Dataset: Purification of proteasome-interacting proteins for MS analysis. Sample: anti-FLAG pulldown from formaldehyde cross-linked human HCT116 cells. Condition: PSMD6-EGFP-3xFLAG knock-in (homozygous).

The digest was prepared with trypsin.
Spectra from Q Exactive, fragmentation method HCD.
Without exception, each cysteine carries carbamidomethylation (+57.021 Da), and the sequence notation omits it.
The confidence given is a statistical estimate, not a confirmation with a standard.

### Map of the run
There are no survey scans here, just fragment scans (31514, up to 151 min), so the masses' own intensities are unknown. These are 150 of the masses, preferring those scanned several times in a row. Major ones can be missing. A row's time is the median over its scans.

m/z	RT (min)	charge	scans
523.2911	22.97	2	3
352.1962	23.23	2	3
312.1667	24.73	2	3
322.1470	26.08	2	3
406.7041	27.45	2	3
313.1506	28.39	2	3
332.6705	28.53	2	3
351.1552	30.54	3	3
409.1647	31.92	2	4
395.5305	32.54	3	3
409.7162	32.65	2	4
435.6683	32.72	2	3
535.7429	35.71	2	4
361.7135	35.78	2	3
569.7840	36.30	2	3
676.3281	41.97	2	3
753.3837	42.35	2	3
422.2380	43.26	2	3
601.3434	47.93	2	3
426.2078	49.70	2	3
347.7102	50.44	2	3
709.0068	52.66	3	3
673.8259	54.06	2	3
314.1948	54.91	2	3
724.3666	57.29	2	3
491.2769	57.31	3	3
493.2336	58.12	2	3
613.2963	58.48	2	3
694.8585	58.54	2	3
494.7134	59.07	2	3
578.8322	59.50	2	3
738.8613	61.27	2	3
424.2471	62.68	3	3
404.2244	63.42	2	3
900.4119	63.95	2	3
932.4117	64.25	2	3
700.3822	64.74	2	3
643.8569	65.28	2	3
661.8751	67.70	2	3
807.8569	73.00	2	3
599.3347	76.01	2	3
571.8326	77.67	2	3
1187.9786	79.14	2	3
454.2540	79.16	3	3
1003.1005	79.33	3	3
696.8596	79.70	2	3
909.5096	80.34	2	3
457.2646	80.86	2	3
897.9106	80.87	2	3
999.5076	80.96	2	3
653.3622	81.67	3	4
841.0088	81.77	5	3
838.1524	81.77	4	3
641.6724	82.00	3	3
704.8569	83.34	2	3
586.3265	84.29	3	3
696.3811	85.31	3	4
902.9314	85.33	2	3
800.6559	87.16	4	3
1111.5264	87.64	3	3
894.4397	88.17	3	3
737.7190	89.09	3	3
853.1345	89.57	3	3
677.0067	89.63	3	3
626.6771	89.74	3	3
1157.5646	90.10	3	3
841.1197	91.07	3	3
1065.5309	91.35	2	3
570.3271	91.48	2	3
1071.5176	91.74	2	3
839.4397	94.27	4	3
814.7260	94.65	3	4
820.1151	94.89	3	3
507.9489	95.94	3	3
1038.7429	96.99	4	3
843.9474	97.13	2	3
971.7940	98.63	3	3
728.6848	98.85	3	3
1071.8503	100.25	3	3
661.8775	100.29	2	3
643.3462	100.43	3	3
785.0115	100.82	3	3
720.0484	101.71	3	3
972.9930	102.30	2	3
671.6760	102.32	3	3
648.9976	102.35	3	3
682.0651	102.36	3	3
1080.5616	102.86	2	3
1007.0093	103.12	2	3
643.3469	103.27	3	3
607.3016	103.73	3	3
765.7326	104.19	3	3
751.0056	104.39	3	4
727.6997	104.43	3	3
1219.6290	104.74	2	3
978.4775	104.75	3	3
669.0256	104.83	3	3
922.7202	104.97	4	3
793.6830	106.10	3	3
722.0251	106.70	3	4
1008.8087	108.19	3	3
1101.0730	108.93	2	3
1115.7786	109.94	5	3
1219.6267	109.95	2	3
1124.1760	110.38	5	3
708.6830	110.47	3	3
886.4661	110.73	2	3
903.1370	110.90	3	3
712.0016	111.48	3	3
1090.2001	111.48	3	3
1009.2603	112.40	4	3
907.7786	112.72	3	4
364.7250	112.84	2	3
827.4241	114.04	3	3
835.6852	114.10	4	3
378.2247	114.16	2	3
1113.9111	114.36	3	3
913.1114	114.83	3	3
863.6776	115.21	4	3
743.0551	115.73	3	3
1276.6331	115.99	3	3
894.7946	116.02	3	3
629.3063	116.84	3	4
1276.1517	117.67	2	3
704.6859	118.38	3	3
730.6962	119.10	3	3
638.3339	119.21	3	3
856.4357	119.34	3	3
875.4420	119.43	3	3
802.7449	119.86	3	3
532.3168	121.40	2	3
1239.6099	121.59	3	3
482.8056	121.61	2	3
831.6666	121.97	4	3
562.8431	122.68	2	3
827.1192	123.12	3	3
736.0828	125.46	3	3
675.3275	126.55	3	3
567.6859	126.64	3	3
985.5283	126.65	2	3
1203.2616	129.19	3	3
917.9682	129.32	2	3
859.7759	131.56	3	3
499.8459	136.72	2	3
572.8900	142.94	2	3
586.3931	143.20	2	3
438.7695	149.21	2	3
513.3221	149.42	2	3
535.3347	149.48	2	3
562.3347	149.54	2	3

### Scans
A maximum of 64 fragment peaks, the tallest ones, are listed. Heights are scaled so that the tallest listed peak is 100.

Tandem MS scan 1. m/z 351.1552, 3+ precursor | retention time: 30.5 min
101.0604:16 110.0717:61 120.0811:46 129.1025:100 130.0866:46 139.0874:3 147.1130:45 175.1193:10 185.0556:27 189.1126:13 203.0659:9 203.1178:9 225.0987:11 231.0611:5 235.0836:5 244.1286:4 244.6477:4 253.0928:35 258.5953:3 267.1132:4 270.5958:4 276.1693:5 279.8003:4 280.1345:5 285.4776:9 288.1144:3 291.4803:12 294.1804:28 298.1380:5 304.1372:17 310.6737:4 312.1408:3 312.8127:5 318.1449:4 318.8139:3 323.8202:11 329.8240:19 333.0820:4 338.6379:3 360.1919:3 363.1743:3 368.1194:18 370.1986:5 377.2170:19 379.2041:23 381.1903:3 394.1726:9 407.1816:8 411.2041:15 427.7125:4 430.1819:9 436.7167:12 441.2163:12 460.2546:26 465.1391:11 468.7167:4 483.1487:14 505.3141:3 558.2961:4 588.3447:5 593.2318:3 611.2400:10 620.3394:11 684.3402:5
Best match: DDHDKM(ox)FK (almost certain)
Source protein: Proteasome subunit beta type-2 (PSMB2, P49721)
Assigned peaks:
- y1, 147.11
- y2, 294.18
- y3, 441.22
- y5, 684.34
- y6++, 411.20
- y7++, 468.72
- y7+++, 312.81
- b2, 231.06
- b3, 368.12
- b4, 483.15
- b5, 611.24
- y1-H2O, 129.10
- y1-NH3, 130.09
- y2-H2O, 276.17
- y3-CH4SO, 377.22
- y4-CH4SO, 505.31
- y5-CH4SO, 620.34
- y6-CH4SO++, 379.20
- y7-CH4SO++, 436.72
- b4-H2O, 465.14
- b5-H2O, 593.23
- a2, 203.07
- parent-CH4SO+++, 329.82
- internal-HDK, 381.19
- Imm-H, 110.07
- Imm-F, 120.08

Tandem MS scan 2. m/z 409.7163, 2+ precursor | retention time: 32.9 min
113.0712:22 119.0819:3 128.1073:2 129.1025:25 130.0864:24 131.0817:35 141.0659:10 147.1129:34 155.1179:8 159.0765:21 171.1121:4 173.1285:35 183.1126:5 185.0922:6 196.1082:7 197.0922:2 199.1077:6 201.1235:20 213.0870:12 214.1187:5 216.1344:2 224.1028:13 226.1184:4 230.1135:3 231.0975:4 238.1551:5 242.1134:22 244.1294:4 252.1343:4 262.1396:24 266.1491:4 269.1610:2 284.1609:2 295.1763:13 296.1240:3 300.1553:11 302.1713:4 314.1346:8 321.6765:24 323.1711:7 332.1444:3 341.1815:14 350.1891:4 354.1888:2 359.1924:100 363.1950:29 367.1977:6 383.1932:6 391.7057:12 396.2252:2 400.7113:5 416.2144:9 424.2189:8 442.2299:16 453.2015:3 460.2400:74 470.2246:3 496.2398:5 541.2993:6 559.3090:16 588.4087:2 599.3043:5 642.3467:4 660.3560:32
Best match: GTTVTPDK (almost certain)
Source protein: Proteasomal ubiquitin receptor ADRM1 (ADRM1, Q16186)
Assigned peaks:
- y1, 147.11
- y2, 262.14
- y5, 559.31
- y6, 660.36
- b2, 159.08
- b4, 359.19
- b5, 460.24
- y1-H2O, 129.10
- y1-NH3, 130.09
- y2-H2O, 244.13
- y5-H2O, 541.30
- y6-H2O, 642.35
- y6-H2O++, 321.68
- b2-H2O, 141.07
- b3-H2O, 242.11
- b4-H2O, 341.18
- b5-H2O, 442.23
- a2, 131.08
- parent-H2O++, 400.71
- internal-TP-CO, 171.11
- internal-TV-CO, 173.13
- internal-TV-H2O, 183.11
- internal-PD-CO, 185.09
- internal-TP, 199.11
- internal-TV, 201.12
- internal-PD, 213.09
- internal-TTV-H2O, 284.16
- internal-TPD-H2O, 296.12
- internal-TTV, 302.17
- internal-TPD, 314.13

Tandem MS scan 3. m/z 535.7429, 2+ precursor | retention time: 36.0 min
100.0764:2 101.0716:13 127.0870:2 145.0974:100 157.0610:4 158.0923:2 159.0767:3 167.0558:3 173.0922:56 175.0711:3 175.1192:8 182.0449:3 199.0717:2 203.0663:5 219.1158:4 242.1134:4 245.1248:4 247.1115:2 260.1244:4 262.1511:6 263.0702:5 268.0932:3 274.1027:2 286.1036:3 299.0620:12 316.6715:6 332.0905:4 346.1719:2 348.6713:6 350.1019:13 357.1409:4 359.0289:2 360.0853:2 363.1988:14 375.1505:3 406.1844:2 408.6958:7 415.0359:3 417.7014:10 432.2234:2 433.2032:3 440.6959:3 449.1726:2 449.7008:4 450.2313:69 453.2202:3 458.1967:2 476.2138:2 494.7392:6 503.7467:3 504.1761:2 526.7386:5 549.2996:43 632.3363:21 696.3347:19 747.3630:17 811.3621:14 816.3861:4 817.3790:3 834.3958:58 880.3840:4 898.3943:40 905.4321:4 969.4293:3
Best match: TASDM(ox)VSTSR (almost certain)
Source protein: 26S proteasome non-ATPase regulatory subunit 12 (PSMD12, O00232)
Assigned peaks:
- y1, 175.12
- y2, 262.15
- y3, 363.20
- y4, 450.23
- y5, 549.30
- y6, 696.33
- y6++, 348.67
- y7, 811.36
- y7++, 406.18
- y8, 898.39
- y8++, 449.70
- y9, 969.43
- b2, 173.09
- b3, 260.12
- b4, 375.15
- y1-NH3, 158.09
- y2-NH3, 245.12
- y3-NH3, 346.17
- y4-H2O, 432.22
- y4-NH3, 433.20
- y6-CH4SO, 632.34
- y6-CH4SO++, 316.67
- y7-CH4SO, 747.36
- y8-CH4SO, 834.40
- y8-H2O, 880.38
- y8-CH4SO++, 417.70
- y8-H2O++, 440.70
- y9-CH4SO, 905.43
- y9-H2O++, 476.21
- b3-H2O, 242.11
- b4-H2O, 357.14
- b5-H2O, 504.18
- a2, 145.10
- parent-CH4SO++, 503.75
- parent-H2O++, 526.74
- internal-AS, 159.08
- internal-SD-CO, 175.07
- internal-SD, 203.07
- internal-M(ox)V-CO, 219.12
- internal-M(ox)V, 247.11
- internal-DM(ox), 263.07
- internal-ASD, 274.10
- internal-SDM(ox)-H2O, 332.09
- internal-SDM(ox), 350.10
- internal-SDM(ox)V, 449.17

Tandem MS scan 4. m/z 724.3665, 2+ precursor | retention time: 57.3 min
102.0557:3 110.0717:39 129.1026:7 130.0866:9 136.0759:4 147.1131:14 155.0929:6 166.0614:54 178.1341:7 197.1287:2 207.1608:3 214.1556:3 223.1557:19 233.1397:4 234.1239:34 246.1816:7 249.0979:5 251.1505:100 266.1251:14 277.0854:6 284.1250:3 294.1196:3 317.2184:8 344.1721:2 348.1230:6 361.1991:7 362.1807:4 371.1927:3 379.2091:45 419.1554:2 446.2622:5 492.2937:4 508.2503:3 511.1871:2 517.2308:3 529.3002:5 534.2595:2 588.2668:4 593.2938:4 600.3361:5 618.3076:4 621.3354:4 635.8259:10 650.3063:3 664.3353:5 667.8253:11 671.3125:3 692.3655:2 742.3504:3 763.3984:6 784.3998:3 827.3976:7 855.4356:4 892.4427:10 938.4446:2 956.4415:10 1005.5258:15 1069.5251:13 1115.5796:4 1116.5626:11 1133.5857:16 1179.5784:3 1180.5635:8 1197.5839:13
Best match: IHQIEYAM(ox)EAVK (almost certain)
Source protein: Proteasome subunit alpha type-1 (PSMA1, P25786)
Assigned peaks:
- y1, 147.11
- y2, 246.18
- y3, 317.22
- y4, 446.26
- y5, 593.29
- y6, 664.34
- y7, 827.40
- y8, 956.44
- y9, 1069.53
- y10, 1197.58
- y11++, 667.83
- b2, 251.15
- b3, 379.21
- b4, 492.29
- b5, 621.34
- b6, 784.40
- b7, 855.44
- y1-H2O, 129.10
- y1-NH3, 130.09
- y5-CH4SO, 529.30
- y6-CH4SO, 600.34
- y7-CH4SO, 763.40
- y8-CH4SO, 892.44
- y9-CH4SO, 1005.53
- y10-CH4SO, 1133.59
- y10-H2O, 1179.58
- y10-NH3, 1180.56
- y11-CH4SO++, 635.83
- b2-H2O, 233.14
- b3-H2O, 361.20
- b3-NH3, 362.18
- a2, 223.16
- parent-CH4SO++, 692.37
- internal-HQ, 266.13
- internal-M(ox)E, 277.09
- internal-AM(ox)E, 348.12
- internal-QIE, 371.19
- internal-HQIE, 508.25
- internal-EYAM(ox), 511.19
- internal-QIEY, 534.26
- Imm-E, 102.06
- Imm-H, 110.07
- Imm-Y, 136.08

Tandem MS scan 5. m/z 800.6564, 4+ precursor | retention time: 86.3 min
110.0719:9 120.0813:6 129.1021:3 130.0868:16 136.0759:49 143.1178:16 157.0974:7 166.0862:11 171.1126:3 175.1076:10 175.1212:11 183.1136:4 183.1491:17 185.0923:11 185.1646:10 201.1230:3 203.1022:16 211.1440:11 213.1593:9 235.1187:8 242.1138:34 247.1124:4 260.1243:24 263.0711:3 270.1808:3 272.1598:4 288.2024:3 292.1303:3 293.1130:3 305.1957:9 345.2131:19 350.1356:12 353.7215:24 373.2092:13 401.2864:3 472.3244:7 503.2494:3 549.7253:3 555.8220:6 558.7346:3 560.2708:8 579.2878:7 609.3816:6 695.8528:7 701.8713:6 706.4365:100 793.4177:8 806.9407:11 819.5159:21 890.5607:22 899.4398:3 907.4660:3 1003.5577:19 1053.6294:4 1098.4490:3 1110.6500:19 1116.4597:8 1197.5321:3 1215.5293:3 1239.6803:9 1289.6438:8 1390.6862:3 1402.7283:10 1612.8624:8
Best match: TTGIVM(ox)DSGDGVTHTVPIYEGYALPHAILR (almost certain)
Source protein: Actin, cytoplasmic 2 (ACTG1, P63261) (or a close relative)
Assigned peaks:
- y1, 175.12
- y2, 288.20
- y3, 401.29
- y4, 472.32
- y5, 609.38
- y5++, 305.20
- y6, 706.44
- y6++, 353.72
- y7, 819.52
- y8, 890.56
- y9, 1053.63
- y10, 1110.65
- y10++, 555.82
- y11, 1239.68
- y12, 1402.73
- y12++, 701.87
- y14, 1612.86
- y14++, 806.94
- b2, 203.10
- b3, 260.12
- b4, 373.21
- b18++, 899.44
- y6-NH3++, 345.21
- b2-H2O, 185.09
- b3-H2O, 242.11
- a2, 175.11
- internal-GV-CO, 129.10
- internal-GI-CO, 143.12
- internal-GV, 157.10
- internal-GI, 171.11
- internal-VT-H2O, 183.11
- internal-PI-CO, 183.15
- internal-IV-CO, 185.16
- internal-VT, 201.12
- internal-PI, 211.14
- internal-IV, 213.16
- internal-PH, 235.12
- internal-VM(ox), 247.11
- internal-M(ox)D, 263.07
- internal-GIV, 270.18
- internal-TGI, 272.16
- internal-GYA, 292.13
- internal-YE, 293.11
- internal-YEG, 350.14
- internal-PIYE, 503.25
- internal-PIYEG, 560.27
- Imm-H, 110.07
- Imm-Y, 136.08

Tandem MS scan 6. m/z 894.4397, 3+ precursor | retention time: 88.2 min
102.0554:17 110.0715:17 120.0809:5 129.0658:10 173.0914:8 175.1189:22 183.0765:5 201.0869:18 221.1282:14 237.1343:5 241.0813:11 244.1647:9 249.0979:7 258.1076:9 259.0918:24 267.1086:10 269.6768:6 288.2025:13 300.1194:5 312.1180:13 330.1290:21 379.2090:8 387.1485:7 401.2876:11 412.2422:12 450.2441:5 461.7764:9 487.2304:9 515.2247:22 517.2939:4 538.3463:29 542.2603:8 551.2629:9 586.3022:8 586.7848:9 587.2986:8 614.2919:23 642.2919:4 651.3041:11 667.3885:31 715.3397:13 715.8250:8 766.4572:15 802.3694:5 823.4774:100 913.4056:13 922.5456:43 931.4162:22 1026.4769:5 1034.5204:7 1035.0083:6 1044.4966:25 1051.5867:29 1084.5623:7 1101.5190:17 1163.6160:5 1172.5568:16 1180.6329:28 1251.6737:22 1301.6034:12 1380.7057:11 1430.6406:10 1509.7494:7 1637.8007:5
Best match: TFEHVTSEIGAEEAEEVGVEHLLR (almost certain)
Source protein: 26S proteasome non-ATPase regulatory subunit 7 (PSMD7, P51665)
Assigned peaks:
- y1, 175.12
- y2, 288.20
- y3, 401.29
- y4, 538.35
- y4++, 269.68
- y5, 667.39
- y6, 766.46
- y7, 823.48
- y7++, 412.24
- y8, 922.55
- y8++, 461.78
- y9, 1051.59
- y10, 1180.63
- y11, 1251.67
- y12, 1380.71
- y13, 1509.75
- y15, 1637.80
- y19++, 1034.52
- b4, 515.22
- b5, 614.29
- b6, 715.34
- b7, 802.37
- b8, 931.42
- b9, 1044.50
- b10, 1101.52
- b10++, 551.26
- b11, 1172.56
- b11++, 586.78
- b12, 1301.60
- b12++, 651.30
- b13, 1430.64
- b13++, 715.83
- y9-H2O++, 517.29
- b8-H2O, 913.41
- b10-H2O++, 542.26
- b12-H2O++, 642.29
- a2, 221.13
- a4, 487.23
- internal-GA, 129.07
- internal-AE-CO, 173.09
- internal-AE-H2O, 183.08
- internal-AE, 201.09
- internal-HV, 237.13
- internal-EE-H2O, 241.08
- internal-EH-H2O, 249.10
- internal-GAE, 258.11
- internal-EE, 259.09
- internal-EH, 267.11
- internal-AEE-H2O, 312.12
- internal-AEE, 330.13
- internal-GAEE, 387.15
- Imm-E, 102.06
- Imm-H, 110.07
- Imm-F, 120.08

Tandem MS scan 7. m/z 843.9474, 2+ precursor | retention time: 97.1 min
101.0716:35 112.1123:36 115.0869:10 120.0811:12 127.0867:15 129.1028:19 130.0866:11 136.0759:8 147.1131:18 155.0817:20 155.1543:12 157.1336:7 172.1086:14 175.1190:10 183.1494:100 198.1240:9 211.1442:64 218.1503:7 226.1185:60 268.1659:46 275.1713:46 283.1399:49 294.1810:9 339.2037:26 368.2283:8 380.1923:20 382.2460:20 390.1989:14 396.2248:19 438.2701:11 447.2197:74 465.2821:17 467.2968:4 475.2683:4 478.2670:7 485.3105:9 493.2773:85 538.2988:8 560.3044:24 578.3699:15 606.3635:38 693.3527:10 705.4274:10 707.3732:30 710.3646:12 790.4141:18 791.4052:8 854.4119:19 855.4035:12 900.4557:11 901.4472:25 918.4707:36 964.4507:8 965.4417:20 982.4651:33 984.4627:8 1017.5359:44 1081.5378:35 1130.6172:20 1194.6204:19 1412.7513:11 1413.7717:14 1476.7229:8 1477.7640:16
Best match: (+26)-LAGPQLVQM(ox)FIGDGAK (highly likely)
Source protein: 26S proteasome regulatory subunit 6A (PSMC3, P17980)
Assigned peaks:
- y1, 147.11
- y2, 218.15
- y3, 275.17
- y4, 390.20
- y5, 447.22
- y6, 560.30
- y7, 707.37
- y8, 854.41
- y9, 982.47
- y10, 1081.54
- y11, 1194.62
- y13++, 710.36
- b2, 211.14
- b3, 268.17
- b5, 493.28
- b6, 606.36
- b7, 705.43
- y1-H2O, 129.10
- y1-NH3, 130.09
- y8-CH4SO, 790.41
- y9-CH4SO, 918.47
- y9-H2O, 964.45
- y9-NH3, 965.44
- y10-CH4SO, 1017.54
- y11-CH4SO, 1130.62
- y14-CH4SO, 1412.75
- b5-H2O, 475.27
- a1, 112.11
- a2, 183.15
- a5, 465.28
- a6, 578.37
- internal-GP-CO, 127.09
- internal-GP, 155.08
- internal-PQ-CO, 198.12
- internal-PQ, 226.12
- internal-GPQ, 283.14
- internal-PQL, 339.20
- internal-GPQL, 396.22
- internal-PQLV, 438.27
- Imm-Q, 101.07
- Imm-F, 120.08

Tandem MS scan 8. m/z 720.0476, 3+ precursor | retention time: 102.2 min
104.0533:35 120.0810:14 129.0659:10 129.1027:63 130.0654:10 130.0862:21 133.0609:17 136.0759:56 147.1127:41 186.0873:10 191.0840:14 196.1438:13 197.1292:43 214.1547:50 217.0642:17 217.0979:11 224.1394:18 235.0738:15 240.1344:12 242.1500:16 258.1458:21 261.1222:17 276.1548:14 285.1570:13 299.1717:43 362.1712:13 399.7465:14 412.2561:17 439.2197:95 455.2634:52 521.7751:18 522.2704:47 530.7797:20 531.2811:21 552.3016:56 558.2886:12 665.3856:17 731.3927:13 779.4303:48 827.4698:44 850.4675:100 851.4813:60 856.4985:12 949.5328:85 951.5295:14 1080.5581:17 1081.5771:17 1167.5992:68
Best match: QIKPYTLM(ox)SMVANLLYEK (highly likely)
Source protein: Proteasome subunit beta type-3 (PSMB3, P49720)
Assigned peaks:
- y1, 147.11
- y2, 276.15
- y3, 439.22
- y4, 552.30
- y5, 665.39
- y6, 779.43
- y7, 850.47
- y8, 949.53
- y10, 1167.60
- b2, 242.15
- y1-H2O, 129.10
- y1-NH3, 130.09
- y2-H2O, 258.15
- b2-H2O, 224.14
- b7-NH3, 827.47
- b9-H2O++, 530.78
- a2, 214.15
- internal-AN, 186.09
- internal-M(ox)S-H2O, 217.06
- internal-M(ox)S, 235.07
- internal-PY, 261.12
- internal-VAN, 285.16
- internal-ANL, 299.17
- internal-PYT, 362.17
- internal-ANLL, 412.26
- Imm-M, 104.05
- Imm-Y, 136.08
- b9-H2O++ 13C, 531.28

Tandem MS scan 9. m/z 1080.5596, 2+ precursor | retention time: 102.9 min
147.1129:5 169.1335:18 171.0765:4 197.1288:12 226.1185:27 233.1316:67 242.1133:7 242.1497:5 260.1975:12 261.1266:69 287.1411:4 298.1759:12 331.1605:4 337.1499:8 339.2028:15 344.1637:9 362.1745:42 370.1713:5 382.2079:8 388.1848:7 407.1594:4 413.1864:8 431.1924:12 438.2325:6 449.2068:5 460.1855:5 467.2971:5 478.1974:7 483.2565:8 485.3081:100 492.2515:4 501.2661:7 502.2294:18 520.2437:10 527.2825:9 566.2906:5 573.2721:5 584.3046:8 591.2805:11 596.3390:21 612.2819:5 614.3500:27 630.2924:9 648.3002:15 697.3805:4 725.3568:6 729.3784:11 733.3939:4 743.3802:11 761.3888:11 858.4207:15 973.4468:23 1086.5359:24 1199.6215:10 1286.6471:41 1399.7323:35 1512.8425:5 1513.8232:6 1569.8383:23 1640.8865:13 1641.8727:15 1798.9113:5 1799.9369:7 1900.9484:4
Best match: M(ox)ITSAAGIISLLDEDEPQLK (almost certain)
Source protein: 26S proteasome non-ATPase regulatory subunit 1 (PSMD1, Q99460)
Assigned peaks:
- y1, 147.11
- y2, 260.20
- y4, 485.31
- y5, 614.35
- y6, 729.38
- y7, 858.42
- y8, 973.45
- y9, 1086.54
- y10, 1199.62
- y11, 1286.65
- y12, 1399.73
- y14, 1569.84
- y15, 1640.89
- b2, 261.13
- b3, 362.17
- b4, 449.21
- b5, 520.24
- b6, 591.28
- b7, 648.30
- b8, 761.39
- y4-H2O, 467.30
- y5-H2O, 596.34
- b2-CH4SO, 197.13
- b3-CH4SO, 298.18
- b3-H2O, 344.16
- b4-H2O, 431.19
- b5-H2O, 502.23
- b6-CH4SO, 527.28
- b6-H2O, 573.27
- b7-CH4SO, 584.30
- b7-H2O, 630.29
- b8-H2O, 743.38
- a2, 233.13
- a5, 492.25
- a8, 733.39
- internal-PQ, 226.12
- internal-QL, 242.15
- internal-TSAA, 331.16
- internal-PQL, 339.20

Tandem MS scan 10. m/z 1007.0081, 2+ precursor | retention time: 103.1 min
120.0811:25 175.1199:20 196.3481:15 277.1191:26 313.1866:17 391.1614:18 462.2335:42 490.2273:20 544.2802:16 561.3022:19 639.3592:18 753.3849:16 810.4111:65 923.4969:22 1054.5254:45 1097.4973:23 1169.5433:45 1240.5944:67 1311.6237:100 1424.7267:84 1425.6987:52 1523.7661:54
Best match: FEGGVVIAADMLGSYGSLAR (almost certain)
Source protein: Proteasome subunit beta type-4 (PSMB4, P28070)
Assigned peaks:
- y1, 175.12
- y7, 753.38
- y8, 810.41
- y9, 923.50
- y10, 1054.53
- y11, 1169.54
- y12, 1240.59
- y13, 1311.62
- y14, 1424.73
- y15, 1523.77
- b2, 277.12
- b4, 391.16
- b5, 490.23
- a5, 462.23
- internal-GGVV, 313.19
- Imm-F, 120.08

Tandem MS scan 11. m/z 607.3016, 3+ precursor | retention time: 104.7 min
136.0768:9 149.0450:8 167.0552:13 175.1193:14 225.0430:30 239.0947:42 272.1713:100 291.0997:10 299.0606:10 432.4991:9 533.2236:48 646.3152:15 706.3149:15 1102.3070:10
Best match: (ac)-TM(ox)LELINQLDGFDPR (about even)
Source protein: 26S proteasome regulatory subunit 7 (PSMC2, P35998), if the peptide is right
Assigned peaks:
- y1, 175.12
- y2, 272.17
- y6, 706.31
- b2, 291.10
- b4, 533.22
- b5, 646.32

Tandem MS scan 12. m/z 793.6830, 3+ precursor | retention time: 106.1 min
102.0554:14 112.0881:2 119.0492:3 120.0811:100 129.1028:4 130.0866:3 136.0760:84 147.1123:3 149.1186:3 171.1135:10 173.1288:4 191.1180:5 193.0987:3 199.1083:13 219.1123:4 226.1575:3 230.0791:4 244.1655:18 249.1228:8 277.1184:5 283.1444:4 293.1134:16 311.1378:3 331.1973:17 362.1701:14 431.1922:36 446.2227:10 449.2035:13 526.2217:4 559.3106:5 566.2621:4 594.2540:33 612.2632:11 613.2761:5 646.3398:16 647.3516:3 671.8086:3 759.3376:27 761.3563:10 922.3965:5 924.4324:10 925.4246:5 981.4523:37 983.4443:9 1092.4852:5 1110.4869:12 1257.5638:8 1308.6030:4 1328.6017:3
Best match: (+26)-TAYSYFYEAFEGYDSIDSPK (highly likely)
Source protein: 26S proteasome non-ATPase regulatory subunit 11 (PSMD11, O00231)
Assigned peaks:
- y1, 147.11
- y2, 244.17
- y3, 331.20
- y4, 446.22
- y5, 559.31
- y6, 646.34
- y8, 924.43
- y9, 981.45
- y10, 1110.49
- y11, 1257.56
- y12, 1328.60
- b2, 199.11
- b3, 362.17
- b4, 449.20
- b5, 612.26
- b6, 759.34
- b7, 922.40
- y1-H2O, 129.10
- y1-NH3, 130.09
- y10-H2O, 1092.49
- b4-H2O, 431.19
- b5-H2O, 594.25
- a2, 171.11
- internal-AF-CO, 191.12
- internal-AF, 219.11
- internal-FE-CO, 249.12
- internal-FE, 277.12
- internal-YF-CO, 283.14
- internal-YE, 293.11
- internal-YF, 311.14
- Imm-E, 102.06
- Imm-F, 120.08
- Imm-Y, 136.08

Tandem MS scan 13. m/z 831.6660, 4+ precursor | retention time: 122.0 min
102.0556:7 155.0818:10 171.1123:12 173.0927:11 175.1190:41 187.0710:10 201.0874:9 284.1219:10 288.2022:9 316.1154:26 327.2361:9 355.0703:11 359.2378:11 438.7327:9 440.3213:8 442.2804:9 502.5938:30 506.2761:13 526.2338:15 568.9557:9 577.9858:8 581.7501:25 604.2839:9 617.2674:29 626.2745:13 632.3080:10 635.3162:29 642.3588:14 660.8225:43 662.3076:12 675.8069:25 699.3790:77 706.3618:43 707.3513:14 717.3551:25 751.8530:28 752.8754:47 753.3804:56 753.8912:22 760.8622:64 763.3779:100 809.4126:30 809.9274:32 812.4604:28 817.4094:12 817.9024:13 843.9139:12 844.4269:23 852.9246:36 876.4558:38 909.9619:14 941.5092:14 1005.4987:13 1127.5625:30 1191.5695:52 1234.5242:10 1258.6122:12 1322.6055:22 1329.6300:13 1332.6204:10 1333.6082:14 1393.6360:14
Best match: EAPADM(ox)GAHQGVAVLGIALIAMGEEIGAEM(ox)ALR (almost certain)
Source protein: 26S proteasome non-ATPase regulatory subunit 2 (PSMD2, Q13200)
Assigned peaks:
- y1, 175.12
- y2, 288.20
- y3, 359.24
- y4, 506.28
- y5, 635.32
- y6, 706.36
- y7, 763.38
- y8, 876.46
- y8++, 438.73
- y9, 1005.50
- y11, 1191.57
- y12, 1322.61
- y13, 1393.64
- b2, 201.09
- b13++, 626.27
- b14++, 675.81
- b16++, 760.86
- b17++, 817.41
- b18++, 852.92
- y4-CH4SO, 442.28
- y6-CH4SO, 642.36
- y7-CH4SO, 699.38
- y8-CH4SO, 812.46
- y9-CH4SO, 941.51
- y11-CH4SO, 1127.56
- y12-CH4SO, 1258.61
- b12-H2O++, 581.75
- b13-NH3, 1234.52
- b13-H2O++, 617.27
- b14-H2O, 1332.62
- b16-H2O++, 751.85
- b18-H2O++, 843.91
- a1, 102.06
- a2, 173.09
- internal-VA, 171.11
- internal-AD, 187.07
- internal-PAD, 284.12
- internal-GEE, 316.12

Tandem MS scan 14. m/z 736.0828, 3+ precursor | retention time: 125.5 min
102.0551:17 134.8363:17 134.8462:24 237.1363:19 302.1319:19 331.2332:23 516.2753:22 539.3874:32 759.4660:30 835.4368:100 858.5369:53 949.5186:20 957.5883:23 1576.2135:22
Best match: VHAELADVLTEAVVDSILAIK (highly likely)
Source protein: T-complex protein 1 subunit zeta (CCT6A, P40227)
Assigned peaks:
- y3, 331.23
- y7, 759.47
- y8, 858.54
- b2, 237.14
- b8, 835.44
- Imm-E, 102.06

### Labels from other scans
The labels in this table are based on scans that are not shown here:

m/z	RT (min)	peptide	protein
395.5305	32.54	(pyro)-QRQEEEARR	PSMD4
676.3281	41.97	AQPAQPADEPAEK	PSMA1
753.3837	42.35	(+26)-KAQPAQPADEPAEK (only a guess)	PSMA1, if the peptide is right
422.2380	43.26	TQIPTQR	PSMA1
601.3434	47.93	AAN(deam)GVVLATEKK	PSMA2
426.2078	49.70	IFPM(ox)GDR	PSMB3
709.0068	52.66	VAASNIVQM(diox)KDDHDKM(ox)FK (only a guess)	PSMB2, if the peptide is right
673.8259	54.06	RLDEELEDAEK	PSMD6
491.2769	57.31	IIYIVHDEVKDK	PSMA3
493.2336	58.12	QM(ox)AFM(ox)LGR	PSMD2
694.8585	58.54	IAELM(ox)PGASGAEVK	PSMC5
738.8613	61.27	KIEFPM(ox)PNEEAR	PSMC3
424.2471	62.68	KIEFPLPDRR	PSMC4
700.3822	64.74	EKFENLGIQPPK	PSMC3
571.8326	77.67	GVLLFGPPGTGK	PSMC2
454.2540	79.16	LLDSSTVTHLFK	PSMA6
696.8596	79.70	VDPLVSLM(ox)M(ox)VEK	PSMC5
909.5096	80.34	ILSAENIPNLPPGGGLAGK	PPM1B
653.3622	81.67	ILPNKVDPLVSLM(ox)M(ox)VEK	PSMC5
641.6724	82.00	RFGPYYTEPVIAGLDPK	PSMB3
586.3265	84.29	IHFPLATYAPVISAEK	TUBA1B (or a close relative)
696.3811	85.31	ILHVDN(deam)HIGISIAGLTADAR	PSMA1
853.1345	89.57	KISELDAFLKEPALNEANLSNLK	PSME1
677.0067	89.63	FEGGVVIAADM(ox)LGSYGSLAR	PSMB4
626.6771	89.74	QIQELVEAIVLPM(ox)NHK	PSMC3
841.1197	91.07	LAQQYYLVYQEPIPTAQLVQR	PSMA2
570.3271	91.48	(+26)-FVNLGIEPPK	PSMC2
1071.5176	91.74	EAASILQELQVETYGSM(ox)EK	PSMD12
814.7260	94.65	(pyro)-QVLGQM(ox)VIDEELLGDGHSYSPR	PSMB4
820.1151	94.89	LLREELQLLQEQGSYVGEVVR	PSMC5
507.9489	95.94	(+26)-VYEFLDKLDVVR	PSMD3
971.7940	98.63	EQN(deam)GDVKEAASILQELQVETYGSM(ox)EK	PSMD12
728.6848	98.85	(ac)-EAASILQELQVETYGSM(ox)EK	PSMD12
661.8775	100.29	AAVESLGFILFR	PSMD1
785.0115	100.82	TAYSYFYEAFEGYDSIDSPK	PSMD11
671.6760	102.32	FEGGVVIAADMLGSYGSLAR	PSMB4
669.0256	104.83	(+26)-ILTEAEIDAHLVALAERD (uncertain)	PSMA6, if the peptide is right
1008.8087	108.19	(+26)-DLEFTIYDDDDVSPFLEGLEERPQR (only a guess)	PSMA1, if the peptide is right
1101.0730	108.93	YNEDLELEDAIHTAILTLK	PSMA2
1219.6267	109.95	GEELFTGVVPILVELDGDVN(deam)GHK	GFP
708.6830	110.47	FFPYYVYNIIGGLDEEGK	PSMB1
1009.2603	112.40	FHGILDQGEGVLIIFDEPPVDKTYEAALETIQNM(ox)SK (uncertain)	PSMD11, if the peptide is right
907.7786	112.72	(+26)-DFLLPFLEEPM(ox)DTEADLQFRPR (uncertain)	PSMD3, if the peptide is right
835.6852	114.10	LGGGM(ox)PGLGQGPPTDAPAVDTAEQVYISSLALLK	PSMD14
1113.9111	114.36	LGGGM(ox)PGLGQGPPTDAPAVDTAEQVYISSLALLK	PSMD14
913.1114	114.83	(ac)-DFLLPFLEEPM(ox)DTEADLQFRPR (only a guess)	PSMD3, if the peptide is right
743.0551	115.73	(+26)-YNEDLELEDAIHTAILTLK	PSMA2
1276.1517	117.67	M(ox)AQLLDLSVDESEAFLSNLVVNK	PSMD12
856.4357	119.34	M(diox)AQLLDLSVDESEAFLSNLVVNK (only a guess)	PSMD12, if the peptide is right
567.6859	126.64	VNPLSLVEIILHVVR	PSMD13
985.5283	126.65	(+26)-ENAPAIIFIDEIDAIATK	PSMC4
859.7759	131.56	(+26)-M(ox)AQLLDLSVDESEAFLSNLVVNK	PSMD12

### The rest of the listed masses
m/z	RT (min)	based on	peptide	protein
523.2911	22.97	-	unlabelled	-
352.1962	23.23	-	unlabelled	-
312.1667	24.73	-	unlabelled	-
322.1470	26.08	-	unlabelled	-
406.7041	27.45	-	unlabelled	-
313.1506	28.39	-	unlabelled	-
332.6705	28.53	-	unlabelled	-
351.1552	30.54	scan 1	DDHDKM(ox)FK	PSMB2
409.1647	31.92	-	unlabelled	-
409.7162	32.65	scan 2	GTTVTPDK	ADRM1
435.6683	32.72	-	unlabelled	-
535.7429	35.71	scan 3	TASDM(ox)VSTSR	PSMD12
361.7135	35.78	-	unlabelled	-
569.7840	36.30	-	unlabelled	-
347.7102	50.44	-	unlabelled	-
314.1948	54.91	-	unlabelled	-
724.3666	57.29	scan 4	IHQIEYAM(ox)EAVK	PSMA1
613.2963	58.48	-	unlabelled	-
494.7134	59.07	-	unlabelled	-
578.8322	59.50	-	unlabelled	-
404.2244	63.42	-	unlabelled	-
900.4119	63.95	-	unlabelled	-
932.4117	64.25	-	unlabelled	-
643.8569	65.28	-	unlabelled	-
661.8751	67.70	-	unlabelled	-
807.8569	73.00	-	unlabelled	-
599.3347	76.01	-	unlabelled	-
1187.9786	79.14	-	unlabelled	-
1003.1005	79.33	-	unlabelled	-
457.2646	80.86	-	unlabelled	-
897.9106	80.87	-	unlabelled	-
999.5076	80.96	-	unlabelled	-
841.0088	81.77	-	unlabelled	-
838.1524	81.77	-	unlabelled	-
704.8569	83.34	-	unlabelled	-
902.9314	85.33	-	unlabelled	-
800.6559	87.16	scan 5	TTGIVM(ox)DSGDGVTHTVPIYEGYALPHAILR	ACTG1 (or a close relative)
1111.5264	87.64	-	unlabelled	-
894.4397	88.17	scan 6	TFEHVTSEIGAEEAEEVGVEHLLR	PSMD7
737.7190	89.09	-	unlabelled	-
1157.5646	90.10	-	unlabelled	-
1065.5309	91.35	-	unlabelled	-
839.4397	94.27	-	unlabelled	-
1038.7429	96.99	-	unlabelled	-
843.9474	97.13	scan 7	(+26)-LAGPQLVQM(ox)FIGDGAK	PSMC3
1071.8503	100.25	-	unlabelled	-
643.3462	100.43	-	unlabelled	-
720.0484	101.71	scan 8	QIKPYTLM(ox)SMVANLLYEK	PSMB3
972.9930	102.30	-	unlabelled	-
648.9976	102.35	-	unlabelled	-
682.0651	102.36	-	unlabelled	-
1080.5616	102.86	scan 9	M(ox)ITSAAGIISLLDEDEPQLK	PSMD1
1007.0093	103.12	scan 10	FEGGVVIAADMLGSYGSLAR	PSMB4
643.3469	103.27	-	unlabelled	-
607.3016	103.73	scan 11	(ac)-TM(ox)LELINQLDGFDPR (only a guess)	PSMC2, if the peptide is right
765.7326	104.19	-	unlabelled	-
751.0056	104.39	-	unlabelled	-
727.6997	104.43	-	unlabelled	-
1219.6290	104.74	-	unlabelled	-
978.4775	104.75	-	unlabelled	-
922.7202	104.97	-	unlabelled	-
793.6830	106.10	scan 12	(+26)-TAYSYFYEAFEGYDSIDSPK	PSMD11
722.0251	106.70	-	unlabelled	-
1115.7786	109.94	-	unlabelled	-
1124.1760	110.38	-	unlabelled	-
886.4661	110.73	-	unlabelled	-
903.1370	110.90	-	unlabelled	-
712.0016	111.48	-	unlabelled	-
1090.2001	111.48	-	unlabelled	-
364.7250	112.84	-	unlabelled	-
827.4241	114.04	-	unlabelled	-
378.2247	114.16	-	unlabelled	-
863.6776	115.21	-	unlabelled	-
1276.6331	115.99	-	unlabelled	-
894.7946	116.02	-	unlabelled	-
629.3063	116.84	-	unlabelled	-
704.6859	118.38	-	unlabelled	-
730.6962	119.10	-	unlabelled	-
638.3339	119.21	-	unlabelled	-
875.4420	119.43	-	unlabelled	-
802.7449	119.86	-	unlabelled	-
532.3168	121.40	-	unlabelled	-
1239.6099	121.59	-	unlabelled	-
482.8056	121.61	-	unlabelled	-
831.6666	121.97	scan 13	EAPADM(ox)GAHQGVAVLGIALIAMGEEIGAEM(ox)ALR	PSMD2
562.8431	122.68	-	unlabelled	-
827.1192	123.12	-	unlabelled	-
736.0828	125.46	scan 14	VHAELADVLTEAVVDSILAIK	CCT6A
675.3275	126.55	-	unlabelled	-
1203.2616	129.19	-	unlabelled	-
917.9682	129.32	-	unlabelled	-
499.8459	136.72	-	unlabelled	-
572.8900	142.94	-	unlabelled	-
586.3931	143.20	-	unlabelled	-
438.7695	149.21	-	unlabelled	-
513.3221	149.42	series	likely an ethoxylated polymer, in a series with steps of C2H4O	-
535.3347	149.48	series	likely an ethoxylated polymer, in a series with steps of C2H4O	-
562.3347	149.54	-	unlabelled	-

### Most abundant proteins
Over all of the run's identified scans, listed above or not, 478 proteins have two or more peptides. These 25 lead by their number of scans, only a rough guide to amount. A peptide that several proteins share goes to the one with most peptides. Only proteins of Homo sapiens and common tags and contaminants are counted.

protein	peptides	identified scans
26S proteasome non-ATPase regulatory subunit 1 (PSMD1, Q99460)	67	368
26S proteasome non-ATPase regulatory subunit 2 (PSMD2, Q13200)	77	347
26S proteasome non-ATPase regulatory subunit 3 (PSMD3, O43242)	54	261
26S proteasome non-ATPase regulatory subunit 6 (PSMD6, Q15008)	47	254
26S proteasome regulatory subunit 6A (PSMC3, P17980)	43	251
26S proteasome regulatory subunit 7 (PSMC2, P35998)	44	248
26S proteasome non-ATPase regulatory subunit 11 (PSMD11, O00231)	44	248
26S proteasome regulatory subunit 6B (PSMC4, P43686)	42	221
26S proteasome regulatory subunit 4 (PSMC1, P62191)	43	214
26S proteasome regulatory subunit 8 (PSMC5, P62195)	36	214
26S proteasome non-ATPase regulatory subunit 12 (PSMD12, O00232)	37	199
26S proteasome regulatory subunit 10B (PSMC6, P62333)	35	159
26S proteasome non-ATPase regulatory subunit 13 (PSMD13, Q9UNM6)	30	158
Proteasome subunit alpha type-1 (PSMA1, P25786)	24	148
26S proteasome non-ATPase regulatory subunit 7 (PSMD7, P51665)	21	126
Proteasome subunit beta type-2 (PSMB2, P49721)	23	124
Proteasome subunit alpha type-2 (PSMA2, P25787)	19	123
Heat shock protein HSP 90-beta (HSP90AB1, P08238)	48	120
Proteasome subunit beta type-3 (PSMB3, P49720)	20	119
Proteasome subunit beta type-5 (PSMB5, P28074)	20	119
26S proteasome non-ATPase regulatory subunit 14 (PSMD14, O00487)	24	118
Green fluorescent protein (GFP, P42212, Aequorea victoria)	14	116
Proteasome subunit alpha type-6 (PSMA6, P60900)	18	115
Proteasome subunit beta type-1 (PSMB1, P20618)	21	114
Proteasome subunit alpha type-7 (PSMA7, O14818)	25	109